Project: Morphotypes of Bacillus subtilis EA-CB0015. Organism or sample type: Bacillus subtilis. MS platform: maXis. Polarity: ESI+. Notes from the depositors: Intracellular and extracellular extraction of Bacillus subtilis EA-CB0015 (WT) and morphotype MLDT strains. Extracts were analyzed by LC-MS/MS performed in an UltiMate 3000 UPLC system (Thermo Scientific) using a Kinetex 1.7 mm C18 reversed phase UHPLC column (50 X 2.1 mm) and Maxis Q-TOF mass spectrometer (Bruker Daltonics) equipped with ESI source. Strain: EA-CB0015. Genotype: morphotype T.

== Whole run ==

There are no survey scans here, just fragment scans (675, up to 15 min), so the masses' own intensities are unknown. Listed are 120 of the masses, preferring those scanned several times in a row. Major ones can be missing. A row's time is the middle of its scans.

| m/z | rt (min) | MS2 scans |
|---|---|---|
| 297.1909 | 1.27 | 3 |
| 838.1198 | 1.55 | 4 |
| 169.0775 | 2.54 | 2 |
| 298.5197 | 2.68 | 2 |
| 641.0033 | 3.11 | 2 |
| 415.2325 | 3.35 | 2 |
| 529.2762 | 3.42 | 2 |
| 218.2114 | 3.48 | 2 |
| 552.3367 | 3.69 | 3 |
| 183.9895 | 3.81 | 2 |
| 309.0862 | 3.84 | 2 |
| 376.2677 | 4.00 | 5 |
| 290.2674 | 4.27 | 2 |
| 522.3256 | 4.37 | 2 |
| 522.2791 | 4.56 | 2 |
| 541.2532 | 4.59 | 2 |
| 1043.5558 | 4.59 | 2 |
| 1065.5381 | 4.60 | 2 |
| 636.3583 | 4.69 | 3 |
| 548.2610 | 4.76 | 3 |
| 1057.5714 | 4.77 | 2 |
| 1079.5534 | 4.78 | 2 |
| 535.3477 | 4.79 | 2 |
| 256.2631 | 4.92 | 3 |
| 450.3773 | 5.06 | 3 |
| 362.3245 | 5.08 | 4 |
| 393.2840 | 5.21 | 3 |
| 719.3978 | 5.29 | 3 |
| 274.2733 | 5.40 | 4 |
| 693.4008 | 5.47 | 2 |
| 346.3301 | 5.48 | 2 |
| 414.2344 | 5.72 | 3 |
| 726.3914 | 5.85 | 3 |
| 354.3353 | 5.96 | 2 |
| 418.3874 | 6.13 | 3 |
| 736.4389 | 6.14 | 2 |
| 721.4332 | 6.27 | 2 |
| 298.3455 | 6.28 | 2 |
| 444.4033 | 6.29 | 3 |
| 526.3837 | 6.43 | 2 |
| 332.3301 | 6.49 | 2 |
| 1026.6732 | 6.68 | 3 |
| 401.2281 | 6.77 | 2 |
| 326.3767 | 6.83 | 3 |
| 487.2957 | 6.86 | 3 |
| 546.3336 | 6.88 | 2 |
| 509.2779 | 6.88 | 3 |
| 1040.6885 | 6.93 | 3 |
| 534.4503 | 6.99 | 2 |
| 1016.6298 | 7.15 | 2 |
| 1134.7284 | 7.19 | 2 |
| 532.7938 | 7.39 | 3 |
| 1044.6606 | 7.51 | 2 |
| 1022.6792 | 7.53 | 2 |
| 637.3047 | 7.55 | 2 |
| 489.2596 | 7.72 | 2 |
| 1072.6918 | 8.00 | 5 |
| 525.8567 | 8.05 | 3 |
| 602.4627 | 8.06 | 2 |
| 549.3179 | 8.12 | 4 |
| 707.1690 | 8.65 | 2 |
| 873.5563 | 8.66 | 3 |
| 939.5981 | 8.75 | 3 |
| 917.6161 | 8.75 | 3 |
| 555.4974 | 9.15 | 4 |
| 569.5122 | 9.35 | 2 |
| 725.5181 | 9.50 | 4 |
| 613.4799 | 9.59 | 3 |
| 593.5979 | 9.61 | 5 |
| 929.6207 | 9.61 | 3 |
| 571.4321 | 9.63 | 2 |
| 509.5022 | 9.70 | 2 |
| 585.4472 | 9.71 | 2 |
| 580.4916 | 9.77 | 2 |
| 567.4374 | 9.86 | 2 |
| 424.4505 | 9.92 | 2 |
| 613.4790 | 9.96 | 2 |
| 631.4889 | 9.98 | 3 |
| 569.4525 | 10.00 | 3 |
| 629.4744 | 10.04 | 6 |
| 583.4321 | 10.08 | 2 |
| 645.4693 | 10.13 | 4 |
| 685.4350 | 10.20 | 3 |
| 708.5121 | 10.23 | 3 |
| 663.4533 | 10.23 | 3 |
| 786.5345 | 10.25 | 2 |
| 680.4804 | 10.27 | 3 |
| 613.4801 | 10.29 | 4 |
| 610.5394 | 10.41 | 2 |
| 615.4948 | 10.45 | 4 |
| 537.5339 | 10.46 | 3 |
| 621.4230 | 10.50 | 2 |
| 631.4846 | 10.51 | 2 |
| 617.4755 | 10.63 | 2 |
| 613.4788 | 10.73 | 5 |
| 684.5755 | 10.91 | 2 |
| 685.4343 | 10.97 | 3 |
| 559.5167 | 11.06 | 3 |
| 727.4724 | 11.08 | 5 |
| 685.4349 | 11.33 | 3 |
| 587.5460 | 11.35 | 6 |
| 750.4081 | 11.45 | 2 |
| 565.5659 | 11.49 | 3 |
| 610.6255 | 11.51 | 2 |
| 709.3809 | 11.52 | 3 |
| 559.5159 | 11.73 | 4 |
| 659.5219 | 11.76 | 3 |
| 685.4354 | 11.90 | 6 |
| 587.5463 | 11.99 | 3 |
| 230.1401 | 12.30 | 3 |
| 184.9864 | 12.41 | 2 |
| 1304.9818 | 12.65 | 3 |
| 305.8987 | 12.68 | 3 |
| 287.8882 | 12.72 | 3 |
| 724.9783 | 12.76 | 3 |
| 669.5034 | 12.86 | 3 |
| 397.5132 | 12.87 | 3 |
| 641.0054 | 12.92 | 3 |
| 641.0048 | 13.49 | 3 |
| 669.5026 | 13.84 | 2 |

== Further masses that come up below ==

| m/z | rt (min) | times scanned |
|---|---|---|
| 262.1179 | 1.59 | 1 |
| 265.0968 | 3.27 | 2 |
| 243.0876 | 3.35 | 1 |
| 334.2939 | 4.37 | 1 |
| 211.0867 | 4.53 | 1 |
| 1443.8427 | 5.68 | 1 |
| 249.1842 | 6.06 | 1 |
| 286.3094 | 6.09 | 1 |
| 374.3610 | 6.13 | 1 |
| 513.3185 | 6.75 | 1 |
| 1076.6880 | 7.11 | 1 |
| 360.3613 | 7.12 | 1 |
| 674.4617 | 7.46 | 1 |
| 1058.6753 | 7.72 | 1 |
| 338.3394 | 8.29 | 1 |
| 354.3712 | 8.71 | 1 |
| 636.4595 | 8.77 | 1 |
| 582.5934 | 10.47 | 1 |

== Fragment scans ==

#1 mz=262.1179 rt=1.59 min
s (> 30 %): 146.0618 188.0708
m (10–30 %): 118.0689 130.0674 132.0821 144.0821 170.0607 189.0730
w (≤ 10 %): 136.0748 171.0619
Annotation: Tentatively Glycyl-tryptophan, NCC(=O)NC(Cc1c[nH]c2ccccc12)C(=O)O or a related isomer (C13H15N3O3, [M+H]+). Estimated probability 0.69. Likely class: Carboxylic acids and derivatives.
Peak formulas, by exact mass: 132.0821 = C9H10N+; 136.0748 = C8H10NO+; 144.0821 = C10H10N+; 146.0618 = C9H8NO+; 170.0607 = C11H8NO+ loss of C2H8N2O2; 188.0708 = C11H10NO2+ loss of C2H6N2O

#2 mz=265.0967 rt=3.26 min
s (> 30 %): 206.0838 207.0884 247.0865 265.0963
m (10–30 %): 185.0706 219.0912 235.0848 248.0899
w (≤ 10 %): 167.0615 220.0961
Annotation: Likely Perlolyrine, OCc1ccc(-c2nccc3c2[nH]c2ccccc23)o1 (C16H12N2O2, [M+H]+). Estimated probability 0.74.
Peak formulas, by exact mass: 167.0615 = C11H7N2+ loss of C5H6O2; 185.0706 = C11H9N2O+ loss of C5H4O; 219.0912 = C15H11N2+ loss of CH2O2; 247.0865 = C16H11N2O+ loss of H2O; 265.0963 = C16H13N2O2+ precursor
Candidates for C16H12N2O2 [M+H]+, with the chance of each: 74% Perlolyrine, OCc1ccc(-c2nccc3c2[nH]c2ccccc23)o1; 26% other

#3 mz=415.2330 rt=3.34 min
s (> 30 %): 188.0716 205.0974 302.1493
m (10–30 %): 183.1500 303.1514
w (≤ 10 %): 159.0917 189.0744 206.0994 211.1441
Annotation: Tentatively CCC(C)C(N)C(=O)N1CCCC1C(=O)NC(Cc1c[nH]c2ccccc12)C(=O)O or a related isomer (C22H30N4O4, [M+H]+). Estimated probability 0.52. Likely class: Carboxylic acids and derivatives.
Peak formulas, by exact mass: 159.0917 = C10H11N2+; 183.1500 = C10H19N2O+; 188.0716 = C11H10NO2+; 205.0974 = C11H13N2O2+; 211.1441 = C11H19N2O2+; 302.1493 = C16H20N3O3+
Candidates for C22H30N4O4 [M+H]+, with the chance of each: 24% CCC(C)C(N)C(=O)N1CCCC1C(=O)NC(Cc1c[nH]c2ccccc12)C(=O)O; 16% CC(C)CC(N)C(=O)N1CCCC1C(=O)NC(Cc1c[nH]c2ccccc12)C(=O)O; 60% other

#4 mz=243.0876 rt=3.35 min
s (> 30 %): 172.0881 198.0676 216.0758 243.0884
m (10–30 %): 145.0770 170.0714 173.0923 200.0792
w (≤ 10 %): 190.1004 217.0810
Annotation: Putatively lumichrome (C12H10N4O2, [M+H]+): c1(C)cc2nc3c(=O)[nH]c(=O)[nH]c3nc2cc1C. Class: Organoheterocyclic compounds / Pteridines and derivatives.
Peak formulas, by exact mass: 145.0770 = C9H9N2+ loss of C3H2N2O2; 170.0714 = C10H8N3+ loss of C2H3NO2; 172.0881 = C10H10N3+ loss of C2HNO2; 198.0676 = C11H8N3O+ loss of CH3NO; 216.0758 = C11H10N3O2+ loss of HCN; 243.0884 = C12H11N4O2+ precursor

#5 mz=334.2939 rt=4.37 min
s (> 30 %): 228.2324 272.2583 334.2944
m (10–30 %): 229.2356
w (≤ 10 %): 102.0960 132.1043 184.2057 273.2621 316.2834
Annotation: [M+H]+ of C18H39NO4; probably 2-[2-[decyl-[2-(2-hydroxyethoxy)ethyl]amino]ethoxy]ethanol, CCCCCCCCCCN(CCOCCO)CCOCCO or a near isomer. Estimated probability 0.72. Likely class: Organonitrogen compounds.
Peak formulas, by exact mass: 184.2057 = C12H26N+; 228.2324 = C14H30NO+; 272.2583 = C16H34NO2+ loss of C2H6O2; 316.2834 = C18H38NO3+ loss of H2O; 334.2944 = C18H40NO4+ precursor

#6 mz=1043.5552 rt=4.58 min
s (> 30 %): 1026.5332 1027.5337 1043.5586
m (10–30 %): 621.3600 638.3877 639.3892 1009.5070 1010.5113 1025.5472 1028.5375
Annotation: Tentatively epichlicin, CCCCCCCCCCCC1CC(=O)NC(CC(N)=O)C(=O)NC(Cc2ccc(O)cc2)C(=O)NC(CC(N)=O)C(=O)NC(CCC(N)=O)C(=O)NC(CO)C(=O)NC(CC(N)=O)C(=O)N2CCCC2C(=O)N1 or a related isomer (C48H74N12O14, [M+H]+). Estimated probability 0.51.
Peak formulas, by exact mass: 1009.5070 = C47H69N12O13+; 1025.5472 = C48H73N12O13+ loss of H2O; 1026.5332 = C48H72N11O14+ loss of NH3; 1043.5586 = C48H75N12O14+ precursor

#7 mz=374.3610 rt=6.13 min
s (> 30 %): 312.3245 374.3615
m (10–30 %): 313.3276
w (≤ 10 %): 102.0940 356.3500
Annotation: [M+H]+ of C22H47NO3; probably 2-[hexadecyl-[2-(2-hydroxyethoxy)ethyl]amino]ethanol, CCCCCCCCCCCCCCCCN(CCO)CCOCCO or a near isomer. Estimated probability 0.72. Likely class: Organonitrogen compounds.
Peak formulas, by exact mass: 312.3245 = C20H42NO+ loss of C2H6O2; 374.3615 = C22H48NO3+ precursor

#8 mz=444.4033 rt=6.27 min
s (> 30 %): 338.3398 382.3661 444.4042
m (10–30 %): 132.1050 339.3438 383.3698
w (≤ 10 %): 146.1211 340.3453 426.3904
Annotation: Tentatively CCCCCCCCC=CCCCCCCCCN(CCOCCO)CCOCCO or a related isomer (C26H53NO4, [M+H]+). Estimated probability 0.66.
Peak formulas, by exact mass: 338.3398 = C22H44NO+; 382.3661 = C24H48NO2+ loss of C2H6O2; 444.4042 = C26H54NO4+ precursor

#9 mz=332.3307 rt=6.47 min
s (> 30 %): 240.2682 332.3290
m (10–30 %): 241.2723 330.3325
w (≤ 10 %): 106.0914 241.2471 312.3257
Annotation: Tentatively Benzyl-dimethyl-tetradecylammonium, CCCCCCCCCCCCCC[N+](C)(C)Cc1ccccc1 or a related isomer (C23H42N, [M]+). Estimated probability 0.56. Likely class: Benzene and substituted derivatives.
Peak formulas, by exact mass: 240.2682 = C16H34N+ loss of C7H8; 332.3290 = C23H42N+ precursor

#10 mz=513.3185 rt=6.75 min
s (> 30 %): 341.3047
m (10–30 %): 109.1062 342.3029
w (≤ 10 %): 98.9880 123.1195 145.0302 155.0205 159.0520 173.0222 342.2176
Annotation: A weak lead: LPG 18:0, C24H49O9P, [M+H]+. Estimated probability 0.60.
Peak formulas, by exact mass: 145.0302 = C9H5O2+; 341.3047 = C21H41O3+

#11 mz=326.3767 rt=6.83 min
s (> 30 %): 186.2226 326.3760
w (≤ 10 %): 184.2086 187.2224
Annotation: Tentatively Didecyl-dimethylammonium, CCCCCCCCCC[N+](C)(C)CCCCCCCCCC or a related isomer (C22H48N, [M]+). Estimated probability 0.63. Likely class: Organonitrogen compounds. This scan alone may not settle the call.
Peak formulas, by exact mass: 186.2226 = C12H28N+; 326.3760 = C22H48N+ precursor

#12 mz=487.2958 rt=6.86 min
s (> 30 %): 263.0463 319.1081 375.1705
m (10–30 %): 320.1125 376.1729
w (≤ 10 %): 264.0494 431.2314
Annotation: [M+H]+ of C29H43O4P; best candidate, uncertain: CC(C)(C)c1cc2c(c(C(C)(C)C)c1)OP(=O)(O)Oc1c(cc(C(C)(C)C)cc1C(C)(C)C)C2. Estimated probability 0.58. Likely class: Organic phosphoric acids and derivatives.
Peak formulas, by exact mass: 263.0463 = C13H12O4P+; 319.1081 = C17H20O4P+; 375.1705 = C21H28O4P+
Candidates for C29H43O4P [M+H]+, with the chance of each: 58% CC(C)(C)c1cc2c(c(C(C)(C)C)c1)OP(=O)(O)Oc1c(cc(C(C)(C)C)cc1C(C)(C)C)C2; 42% other

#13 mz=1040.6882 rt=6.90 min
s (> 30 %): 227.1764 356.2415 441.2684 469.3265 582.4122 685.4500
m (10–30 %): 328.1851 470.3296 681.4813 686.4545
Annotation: Tentatively CC(C)CCCCCCCCC(O)CC(=O)NC(CCC(=O)O)C(=O)NC(CC(C)C)C(=O)NC(CC(C)C)C(=O)NC(C(=O)NC(CC(=O)O)C(=O)NC(CC(C)C)C(=O)NC(CC(C)C)C(=O)O)C(C)C or a related isomer (C52H93N7O14, [M+H]+). Estimated probability 0.51. Likely class: Carboxylic acids and derivatives.
Peak formulas, by exact mass: 227.1764 = C12H23N2O2+
Candidates for C52H93N7O14 [M+H]+, with the chance of each: 10% CC(C)CCCCCCCCC(O)CC(=O)NC(CCC(=O)O)C(=O)NC(CC(C)C)C(=O)NC(CC(C)C)C(=O)NC(C(=O)NC(CC(=O)O)C(=O)NC(CC(C)C)C(=O)NC(CC(C)C)C(=O)O)C(C)C; 8% Gageostatin A, CCC(C)CCCCCCCC(O)CC(=O)NC(CCC(=O)O)C(=O)NC(CC(C)C)C(=O)NC(CC(C)C)C(=O)NC(C(=O)NC(CC(=O)O)C(=O)NC(CC(C)C)C(=O)NC(CC(C)C)C(=O)O)C(C)C; 7% CCCCCCCCCCCC(O)CC(=O)NC(CCC(=O)O)C(=O)NC(CC(C)C)C(=O)NC(CC(C)C)C(=O)NC(C(=O)NC(CC(=O)O)C(=O)NC(CC(C)C)C(=O)NC(CC(C)C)C(=O)O)C(C)C; 75% other

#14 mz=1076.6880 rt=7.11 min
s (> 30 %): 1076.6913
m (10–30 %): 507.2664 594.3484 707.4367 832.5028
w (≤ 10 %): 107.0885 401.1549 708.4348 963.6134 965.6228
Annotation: Tentatively CCC(C)CCCCCCCCC(O)CC(=O)NC(CCC(=O)O)C(=O)NC(CC(C)C)C(=O)NC(CC(C)C)C(=O)NC(C(=O)NC(CC(=O)O)C(=O)NC(CC(C)C)C(=O)NC(CC(C)C)C(=O)O)C(C)C or a related isomer (C53H95N7O14, [M+Na]+). Estimated probability 0.51. Likely class: Carboxylic acids and derivatives. Another ion of the same compound would help confirm this.

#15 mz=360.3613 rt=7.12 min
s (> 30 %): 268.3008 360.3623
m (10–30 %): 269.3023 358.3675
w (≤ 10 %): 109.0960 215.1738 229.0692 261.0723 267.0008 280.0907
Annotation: Tentatively Cetalkonium, CCCCCCCCCCCCCCCC[N+](C)(C)Cc1ccccc1 or a related isomer (C25H46N, [M]+). Estimated probability 0.56. Likely class: Benzene and substituted derivatives.
Peak formulas, by exact mass: 268.3008 = C18H38N+ loss of C7H8; 360.3623 = C25H46N+ precursor

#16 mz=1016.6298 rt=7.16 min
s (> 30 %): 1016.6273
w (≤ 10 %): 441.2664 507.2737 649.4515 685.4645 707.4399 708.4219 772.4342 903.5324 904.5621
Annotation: Tentatively Lipopeptide NO, CC(C)CCCCCCC1CC(=O)NC(CCC(=O)O)C(=O)NC(CC(C)C)C(=O)NC(CC(C)C)C(=O)NC(C(C)C)C(=O)NC(CC(=O)O)C(=O)NC(CC(C)C)C(=O)NC(CC(C)C)C(=O)O1 or a related isomer (C50H87N7O13, [M+Na]+). Another ion of the same compound would help confirm this. Estimated probability 0.51.

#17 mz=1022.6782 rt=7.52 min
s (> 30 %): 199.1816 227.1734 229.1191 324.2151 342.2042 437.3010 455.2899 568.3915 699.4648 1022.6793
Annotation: Tentatively [Leu4]Surfactin, CC(C)CCCCCCCC1CC(=O)NC(CCC(=O)O)C(=O)NC(CC(C)C)C(=O)NC(CC(C)C)C(=O)NC(CC(C)C)C(=O)NC(CC(=O)O)C(=O)NC(CC(C)C)C(=O)NC(CC(C)C)C(=O)O1 or a related isomer (C52H91N7O13, [M+H]+). Estimated probability 0.52. Likely class: Peptidomimetics.
Peak formulas, by exact mass: 199.1816 = C11H23N2O+; 1022.6793 = C52H92N7O13+ precursor

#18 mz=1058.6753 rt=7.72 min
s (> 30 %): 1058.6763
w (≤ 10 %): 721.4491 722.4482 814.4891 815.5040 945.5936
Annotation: Tentatively Surfactin C, CC(C)CCCCCCCCCC1CC(O)=NC(CCC(=O)O)C(O)=NC(CC(C)C)C(O)=NC(CC(C)C)C(O)=NC(C(C)C)C(O)=NC(CC(=O)O)C(O)=NC(CC(C)C)C(O)=NC(CC(C)C)C(=O)O1 or a related isomer (C53H93N7O13, [M+Na]+). Estimated probability 0.64. Likely class: Peptidomimetics. This scan alone may not settle the call.

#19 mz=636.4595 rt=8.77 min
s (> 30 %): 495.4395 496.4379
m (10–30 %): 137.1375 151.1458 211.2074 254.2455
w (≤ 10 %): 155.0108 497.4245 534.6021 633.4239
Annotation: PE 28:0, C33H66NO8P, [M+H]+; phosphatidylethanolamine by its class-specific fragments.
Peak formulas, by exact mass: 155.0108 = C3H8O5P+; 211.2074 = C14H27O+; 495.4395 = C31H59O4+; 496.4379 = C30H58NO4+; 497.4245 = C30H57O5+

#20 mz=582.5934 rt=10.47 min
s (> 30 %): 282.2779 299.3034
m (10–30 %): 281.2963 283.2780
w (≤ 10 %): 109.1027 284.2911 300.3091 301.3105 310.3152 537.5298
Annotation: Tentatively N-[2-(hexadecanoylamino)ethyl]octadecanamide, CCCCCCCCCCCCCCCCCC(=O)NCCNC(=O)CCCCCCCCCCCCCCC or a related isomer (C36H72N2O2, [M+NH4]+). Estimated probability 0.69.
Peak formulas, by exact mass: 109.1027 = C8H13+; 281.2963 = C18H37N2+; 282.2779 = C18H36NO+

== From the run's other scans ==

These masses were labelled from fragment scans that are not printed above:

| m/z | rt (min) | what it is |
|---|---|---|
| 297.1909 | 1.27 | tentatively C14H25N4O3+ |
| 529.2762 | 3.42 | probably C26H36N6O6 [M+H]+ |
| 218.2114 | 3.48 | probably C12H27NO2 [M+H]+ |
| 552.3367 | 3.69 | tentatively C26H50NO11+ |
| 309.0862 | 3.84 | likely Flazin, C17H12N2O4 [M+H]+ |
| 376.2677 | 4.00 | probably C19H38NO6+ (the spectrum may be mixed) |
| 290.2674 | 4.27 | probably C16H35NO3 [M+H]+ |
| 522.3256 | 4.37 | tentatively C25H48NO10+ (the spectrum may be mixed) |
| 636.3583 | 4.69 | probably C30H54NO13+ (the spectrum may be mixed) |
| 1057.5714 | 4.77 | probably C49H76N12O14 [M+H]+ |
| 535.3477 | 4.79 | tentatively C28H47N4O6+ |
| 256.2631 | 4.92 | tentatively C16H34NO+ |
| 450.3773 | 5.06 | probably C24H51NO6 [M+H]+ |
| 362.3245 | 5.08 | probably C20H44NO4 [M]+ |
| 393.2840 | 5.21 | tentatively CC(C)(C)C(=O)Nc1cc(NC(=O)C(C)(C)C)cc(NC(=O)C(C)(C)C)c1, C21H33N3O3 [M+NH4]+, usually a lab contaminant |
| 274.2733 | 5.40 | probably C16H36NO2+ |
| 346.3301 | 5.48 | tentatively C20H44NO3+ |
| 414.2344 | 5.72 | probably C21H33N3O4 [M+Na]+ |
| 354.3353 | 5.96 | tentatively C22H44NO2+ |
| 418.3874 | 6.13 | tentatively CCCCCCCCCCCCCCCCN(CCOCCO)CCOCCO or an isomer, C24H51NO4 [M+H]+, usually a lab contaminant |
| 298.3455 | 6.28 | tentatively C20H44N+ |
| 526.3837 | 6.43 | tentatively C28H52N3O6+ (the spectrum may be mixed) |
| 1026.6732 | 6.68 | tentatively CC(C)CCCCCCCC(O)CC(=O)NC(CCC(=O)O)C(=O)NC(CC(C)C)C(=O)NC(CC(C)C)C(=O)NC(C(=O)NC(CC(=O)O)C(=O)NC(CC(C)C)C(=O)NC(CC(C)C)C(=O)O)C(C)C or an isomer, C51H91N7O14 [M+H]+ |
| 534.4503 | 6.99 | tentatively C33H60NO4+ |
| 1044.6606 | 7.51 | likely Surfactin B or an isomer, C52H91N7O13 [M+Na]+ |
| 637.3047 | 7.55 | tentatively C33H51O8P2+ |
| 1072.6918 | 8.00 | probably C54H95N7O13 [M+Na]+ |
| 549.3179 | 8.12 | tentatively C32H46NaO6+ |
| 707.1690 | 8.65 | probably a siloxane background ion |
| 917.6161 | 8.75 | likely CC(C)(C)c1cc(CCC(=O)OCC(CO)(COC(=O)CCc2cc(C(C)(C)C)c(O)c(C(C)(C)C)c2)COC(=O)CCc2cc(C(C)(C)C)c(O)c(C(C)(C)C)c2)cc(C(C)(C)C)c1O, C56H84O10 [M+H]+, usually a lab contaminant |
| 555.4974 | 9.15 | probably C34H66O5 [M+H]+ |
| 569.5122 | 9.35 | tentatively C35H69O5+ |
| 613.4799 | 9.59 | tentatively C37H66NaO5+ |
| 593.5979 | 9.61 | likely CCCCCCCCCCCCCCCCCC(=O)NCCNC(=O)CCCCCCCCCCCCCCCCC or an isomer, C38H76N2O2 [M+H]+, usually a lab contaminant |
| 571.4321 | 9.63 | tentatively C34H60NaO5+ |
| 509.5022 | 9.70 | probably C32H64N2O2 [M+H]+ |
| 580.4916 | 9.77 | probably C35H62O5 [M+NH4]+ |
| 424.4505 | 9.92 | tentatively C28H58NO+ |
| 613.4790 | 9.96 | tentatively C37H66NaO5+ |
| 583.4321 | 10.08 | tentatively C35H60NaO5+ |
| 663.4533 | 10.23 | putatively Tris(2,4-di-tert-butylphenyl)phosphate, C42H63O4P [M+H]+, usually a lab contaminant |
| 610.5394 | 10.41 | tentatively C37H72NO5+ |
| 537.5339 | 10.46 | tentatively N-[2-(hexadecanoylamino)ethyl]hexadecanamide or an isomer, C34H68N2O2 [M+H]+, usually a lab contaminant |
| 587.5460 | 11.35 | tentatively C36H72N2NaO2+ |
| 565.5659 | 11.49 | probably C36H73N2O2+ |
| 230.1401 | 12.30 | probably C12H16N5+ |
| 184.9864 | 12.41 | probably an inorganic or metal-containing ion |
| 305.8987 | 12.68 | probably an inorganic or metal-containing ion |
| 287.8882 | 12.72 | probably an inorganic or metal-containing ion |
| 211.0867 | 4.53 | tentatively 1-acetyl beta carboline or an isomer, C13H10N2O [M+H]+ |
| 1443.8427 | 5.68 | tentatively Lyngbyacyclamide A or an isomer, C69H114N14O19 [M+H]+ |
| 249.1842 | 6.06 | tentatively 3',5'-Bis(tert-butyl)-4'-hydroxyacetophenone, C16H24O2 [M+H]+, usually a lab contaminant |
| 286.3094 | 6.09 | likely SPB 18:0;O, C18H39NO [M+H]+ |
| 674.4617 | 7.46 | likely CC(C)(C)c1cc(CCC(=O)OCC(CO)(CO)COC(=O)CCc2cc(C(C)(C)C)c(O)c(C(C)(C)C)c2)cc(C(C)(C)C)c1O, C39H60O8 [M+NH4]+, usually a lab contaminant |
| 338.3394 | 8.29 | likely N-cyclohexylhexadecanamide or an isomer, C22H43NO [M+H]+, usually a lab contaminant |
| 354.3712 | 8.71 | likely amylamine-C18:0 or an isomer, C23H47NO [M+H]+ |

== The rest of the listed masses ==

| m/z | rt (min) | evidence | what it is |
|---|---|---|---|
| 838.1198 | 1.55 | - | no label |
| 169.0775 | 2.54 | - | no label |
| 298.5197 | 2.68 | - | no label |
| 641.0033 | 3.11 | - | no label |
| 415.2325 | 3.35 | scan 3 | tentatively CCC(C)C(N)C(=O)N1CCCC1C(=O)NC(Cc1c[nH]c2ccccc12)C(=O)O or an isomer, C22H30N4O4 [M+H]+ |
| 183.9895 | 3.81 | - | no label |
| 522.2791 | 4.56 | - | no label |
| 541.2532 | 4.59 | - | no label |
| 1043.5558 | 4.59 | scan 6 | tentatively epichlicin or an isomer, C48H74N12O14 [M+H]+ |
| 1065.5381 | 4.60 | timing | probably [M+Na]+ of the molecule that gives 1043.5558 (tentatively epichlicin or an isomer) |
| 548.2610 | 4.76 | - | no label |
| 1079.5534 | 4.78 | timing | probably [M+Na]+ of the molecule that gives 1057.5714 (C49H76N12O14) |
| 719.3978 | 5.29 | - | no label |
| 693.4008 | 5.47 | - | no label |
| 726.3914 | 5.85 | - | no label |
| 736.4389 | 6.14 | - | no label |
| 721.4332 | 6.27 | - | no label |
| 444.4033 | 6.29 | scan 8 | tentatively CCCCCCCCC=CCCCCCCCCN(CCOCCO)CCOCCO or an isomer, C26H53NO4 [M+H]+, usually a lab contaminant |
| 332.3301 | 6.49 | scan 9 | tentatively Benzyl-dimethyl-tetradecylammonium or an isomer, C23H42N [M]+, usually a lab contaminant |
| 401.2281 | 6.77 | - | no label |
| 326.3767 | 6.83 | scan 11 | tentatively Didecyl-dimethylammonium or an isomer, C22H48N [M]+, usually a lab contaminant |
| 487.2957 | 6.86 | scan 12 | tentatively CC(C)(C)c1cc2c(c(C(C)(C)C)c1)OP(=O)(O)Oc1c(cc(C(C)(C)C)cc1C(C)(C)C)C2, C29H43O4P [M+H]+, usually a lab contaminant |
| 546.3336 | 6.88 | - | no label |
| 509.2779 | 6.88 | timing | probably [M+Na]+ of the molecule that gives 487.2957 (C29H43O4P), usually a lab contaminant |
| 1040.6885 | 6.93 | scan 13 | tentatively CC(C)CCCCCCCCC(O)CC(=O)NC(CCC(=O)O)C(=O)NC(CC(C)C)C(=O)NC(CC(C)C)C(=O)NC(C(=O)NC(CC(=O)O)C(=O)NC(CC(C)C)C(=O)NC(CC(C)C)C(=O)O)C(C)C or an isomer, C52H93N7O14 [M+H]+ |
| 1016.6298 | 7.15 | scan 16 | tentatively Lipopeptide NO or an isomer, C50H87N7O13 [M+Na]+ |
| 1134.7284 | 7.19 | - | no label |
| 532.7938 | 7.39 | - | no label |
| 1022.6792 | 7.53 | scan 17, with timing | tentatively [Leu4]Surfactin or an isomer, C52H91N7O13 [M+H]+, though it may just be [M+H]+ of the molecule that gives 1044.6606 (likely Surfactin B or an isomer) |
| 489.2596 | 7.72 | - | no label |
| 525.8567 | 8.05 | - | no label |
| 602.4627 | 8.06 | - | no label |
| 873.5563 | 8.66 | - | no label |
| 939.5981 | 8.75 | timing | probably [M+Na]+ of the molecule that gives 917.6161 (C56H84O10), usually a lab contaminant |
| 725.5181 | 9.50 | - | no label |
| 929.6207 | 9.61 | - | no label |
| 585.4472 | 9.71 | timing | probably [M+Na]+ of the molecule that gives 580.4916 (C35H62O5) |
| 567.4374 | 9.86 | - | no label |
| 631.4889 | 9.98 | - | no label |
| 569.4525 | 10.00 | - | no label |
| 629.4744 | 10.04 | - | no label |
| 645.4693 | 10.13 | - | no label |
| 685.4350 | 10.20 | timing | probably [M+Na]+ of the molecule that gives 663.4533 (putatively Tris(2,4-di-tert-butylphenyl)phosphate), usually a lab contaminant |
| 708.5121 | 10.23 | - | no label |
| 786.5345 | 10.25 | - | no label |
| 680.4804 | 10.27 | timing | probably [M+NH4]+ of the molecule that gives 663.4533 (putatively Tris(2,4-di-tert-butylphenyl)phosphate), usually a lab contaminant |
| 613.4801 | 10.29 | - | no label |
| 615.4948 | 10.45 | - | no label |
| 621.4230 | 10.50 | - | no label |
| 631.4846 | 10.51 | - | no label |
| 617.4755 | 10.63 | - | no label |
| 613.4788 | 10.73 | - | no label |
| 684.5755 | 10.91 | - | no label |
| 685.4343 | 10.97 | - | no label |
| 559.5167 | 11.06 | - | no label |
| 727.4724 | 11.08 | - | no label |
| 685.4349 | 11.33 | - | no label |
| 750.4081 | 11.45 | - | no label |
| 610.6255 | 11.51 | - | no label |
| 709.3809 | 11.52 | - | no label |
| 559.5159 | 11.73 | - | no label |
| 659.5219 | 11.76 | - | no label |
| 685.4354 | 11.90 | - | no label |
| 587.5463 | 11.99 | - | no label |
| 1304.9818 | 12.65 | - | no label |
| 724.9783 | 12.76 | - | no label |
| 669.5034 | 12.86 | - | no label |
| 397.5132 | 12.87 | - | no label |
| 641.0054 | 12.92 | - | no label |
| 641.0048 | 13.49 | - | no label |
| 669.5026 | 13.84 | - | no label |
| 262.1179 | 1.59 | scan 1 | tentatively Glycyl-tryptophan or an isomer, C13H15N3O3 [M+H]+ |
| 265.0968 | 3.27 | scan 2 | likely Perlolyrine, C16H12N2O2 [M+H]+ |
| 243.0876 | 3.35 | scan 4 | putatively lumichrome, C12H10N4O2 [M+H]+ |
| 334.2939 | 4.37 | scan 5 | likely 2-[2-[decyl-[2-(2-hydroxyethoxy)ethyl]amino]ethoxy]ethanol or an isomer, C18H39NO4 [M+H]+, usually a lab contaminant |
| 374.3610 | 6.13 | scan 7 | likely 2-[hexadecyl-[2-(2-hydroxyethoxy)ethyl]amino]ethanol or an isomer, C22H47NO3 [M+H]+, usually a lab contaminant |
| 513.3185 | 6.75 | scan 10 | tentatively LPG 18:0, C24H49O9P [M+H]+ |
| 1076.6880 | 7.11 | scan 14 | tentatively CCC(C)CCCCCCCCC(O)CC(=O)NC(CCC(=O)O)C(=O)NC(CC(C)C)C(=O)NC(CC(C)C)C(=O)NC(C(=O)NC(CC(=O)O)C(=O)NC(CC(C)C)C(=O)NC(CC(C)C)C(=O)O)C(C)C or an isomer, C53H95N7O14 [M+Na]+ |
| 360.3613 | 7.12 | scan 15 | tentatively Cetalkonium or an isomer, C25H46N [M]+, usually a lab contaminant |
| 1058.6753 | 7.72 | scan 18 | tentatively Surfactin C or an isomer, C53H93N7O13 [M+Na]+ |
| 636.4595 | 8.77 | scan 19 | PE 28:0, C33H66NO8P [M+H]+ |
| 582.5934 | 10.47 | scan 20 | tentatively N-[2-(hexadecanoylamino)ethyl]octadecanamide or an isomer, C36H72N2O2 [M+NH4]+, usually a lab contaminant |

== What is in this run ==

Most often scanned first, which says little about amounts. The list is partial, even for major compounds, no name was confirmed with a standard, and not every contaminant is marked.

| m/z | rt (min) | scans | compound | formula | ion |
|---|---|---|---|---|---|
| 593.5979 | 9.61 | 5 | likely CCCCCCCCCCCCCCCCCC(=O)NCCNC(=O)CCCCCCCCCCCCCCCCC or an isomer, usually a lab contaminant | C38H76N2O2 | [M+H]+ |
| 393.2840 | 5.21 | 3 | tentatively CC(C)(C)C(=O)Nc1cc(NC(=O)C(C)(C)C)cc(NC(=O)C(C)(C)C)c1, usually a lab contaminant | C21H33N3O3 | [M+NH4]+ |
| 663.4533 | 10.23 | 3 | putatively Tris(2,4-di-tert-butylphenyl)phosphate, usually a lab contaminant | C42H63O4P | [M+H]+ |
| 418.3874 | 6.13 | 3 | tentatively CCCCCCCCCCCCCCCCN(CCOCCO)CCOCCO or an isomer, usually a lab contaminant | C24H51NO4 | [M+H]+ |
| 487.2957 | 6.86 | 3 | tentatively CC(C)(C)c1cc2c(c(C(C)(C)C)c1)OP(=O)(O)Oc1c(cc(C(C)(C)C)cc1C(C)(C)C)C2, usually a lab contaminant | C29H43O4P | [M+H]+ |
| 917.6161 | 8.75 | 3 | likely CC(C)(C)c1cc(CCC(=O)OCC(CO)(COC(=O)CCc2cc(C(C)(C)C)c(O)c(C(C)(C)C)c2)COC(=O)CCc2cc(C(C)(C)C)c(O)c(C(C)(C)C)c2)cc(C(C)(C)C)c1O, usually a lab contaminant | C56H84O10 | [M+H]+ |
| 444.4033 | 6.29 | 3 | tentatively CCCCCCCCC=CCCCCCCCCN(CCOCCO)CCOCCO or an isomer, usually a lab contaminant | C26H53NO4 | [M+H]+ |
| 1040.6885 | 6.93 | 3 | tentatively CC(C)CCCCCCCCC(O)CC(=O)NC(CCC(=O)O)C(=O)NC(CC(C)C)C(=O)NC(CC(C)C)C(=O)NC(C(=O)NC(CC(=O)O)C(=O)NC(CC(C)C)C(=O)NC(CC(C)C)C(=O)O)C(C)C or an isomer | C52H93N7O14 | [M+H]+ |
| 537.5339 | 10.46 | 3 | tentatively N-[2-(hexadecanoylamino)ethyl]hexadecanamide or an isomer, usually a lab contaminant | C34H68N2O2 | [M+H]+ |
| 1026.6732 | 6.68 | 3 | tentatively CC(C)CCCCCCCC(O)CC(=O)NC(CCC(=O)O)C(=O)NC(CC(C)C)C(=O)NC(CC(C)C)C(=O)NC(C(=O)NC(CC(=O)O)C(=O)NC(CC(C)C)C(=O)NC(CC(C)C)C(=O)O)C(C)C or an isomer | C51H91N7O14 | [M+H]+ |
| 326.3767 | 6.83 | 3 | tentatively Didecyl-dimethylammonium or an isomer, usually a lab contaminant | C22H48N | [M]+ |
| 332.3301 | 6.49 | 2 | tentatively Benzyl-dimethyl-tetradecylammonium or an isomer, usually a lab contaminant | C23H42N | [M]+ |
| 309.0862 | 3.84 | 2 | likely Flazin | C17H12N2O4 | [M+H]+ |
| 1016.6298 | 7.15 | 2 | tentatively Lipopeptide NO or an isomer | C50H87N7O13 | [M+Na]+ |
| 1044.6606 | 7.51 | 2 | likely Surfactin B or an isomer | C52H91N7O13 | [M+Na]+ |
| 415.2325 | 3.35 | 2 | tentatively CCC(C)C(N)C(=O)N1CCCC1C(=O)NC(Cc1c[nH]c2ccccc12)C(=O)O or an isomer | C22H30N4O4 | [M+H]+ |
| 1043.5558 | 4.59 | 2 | tentatively epichlicin or an isomer | C48H74N12O14 | [M+H]+ |
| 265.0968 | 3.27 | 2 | likely Perlolyrine | C16H12N2O2 | [M+H]+ |
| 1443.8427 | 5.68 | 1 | tentatively Lyngbyacyclamide A or an isomer | C69H114N14O19 | [M+H]+ |
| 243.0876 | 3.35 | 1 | putatively lumichrome | C12H10N4O2 | [M+H]+ |
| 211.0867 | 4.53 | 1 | tentatively 1-acetyl beta carboline or an isomer | C13H10N2O | [M+H]+ |
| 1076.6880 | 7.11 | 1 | tentatively CCC(C)CCCCCCCCC(O)CC(=O)NC(CCC(=O)O)C(=O)NC(CC(C)C)C(=O)NC(CC(C)C)C(=O)NC(C(=O)NC(CC(=O)O)C(=O)NC(CC(C)C)C(=O)NC(CC(C)C)C(=O)O)C(C)C or an isomer | C53H95N7O14 | [M+Na]+ |
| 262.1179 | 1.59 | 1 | tentatively Glycyl-tryptophan or an isomer | C13H15N3O3 | [M+H]+ |
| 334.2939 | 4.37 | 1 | likely 2-[2-[decyl-[2-(2-hydroxyethoxy)ethyl]amino]ethoxy]ethanol or an isomer, usually a lab contaminant | C18H39NO4 | [M+H]+ |
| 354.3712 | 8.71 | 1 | likely amylamine-C18:0 or an isomer | C23H47NO | [M+H]+ |
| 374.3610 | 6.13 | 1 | likely 2-[hexadecyl-[2-(2-hydroxyethoxy)ethyl]amino]ethanol or an isomer, usually a lab contaminant | C22H47NO3 | [M+H]+ |
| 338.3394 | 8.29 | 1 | likely N-cyclohexylhexadecanamide or an isomer, usually a lab contaminant | C22H43NO | [M+H]+ |
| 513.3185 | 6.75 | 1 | tentatively LPG 18:0 | C24H49O9P | [M+H]+ |
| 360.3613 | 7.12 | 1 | tentatively Cetalkonium or an isomer, usually a lab contaminant | C25H46N | [M]+ |
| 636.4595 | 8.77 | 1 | PE 28:0 | C33H66NO8P | [M+H]+ |
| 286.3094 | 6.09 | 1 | likely SPB 18:0;O | C18H39NO | [M+H]+ |
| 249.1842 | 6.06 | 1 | tentatively 3',5'-Bis(tert-butyl)-4'-hydroxyacetophenone, usually a lab contaminant | C16H24O2 | [M+H]+ |
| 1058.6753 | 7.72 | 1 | tentatively Surfactin C or an isomer | C53H93N7O13 | [M+Na]+ |
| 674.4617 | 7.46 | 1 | likely CC(C)(C)c1cc(CCC(=O)OCC(CO)(CO)COC(=O)CCc2cc(C(C)(C)C)c(O)c(C(C)(C)C)c2)cc(C(C)(C)C)c1O, usually a lab contaminant | C39H60O8 | [M+NH4]+ |
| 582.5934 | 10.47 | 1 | tentatively N-[2-(hexadecanoylamino)ethyl]octadecanamide or an isomer, usually a lab contaminant | C36H72N2O2 | [M+NH4]+ |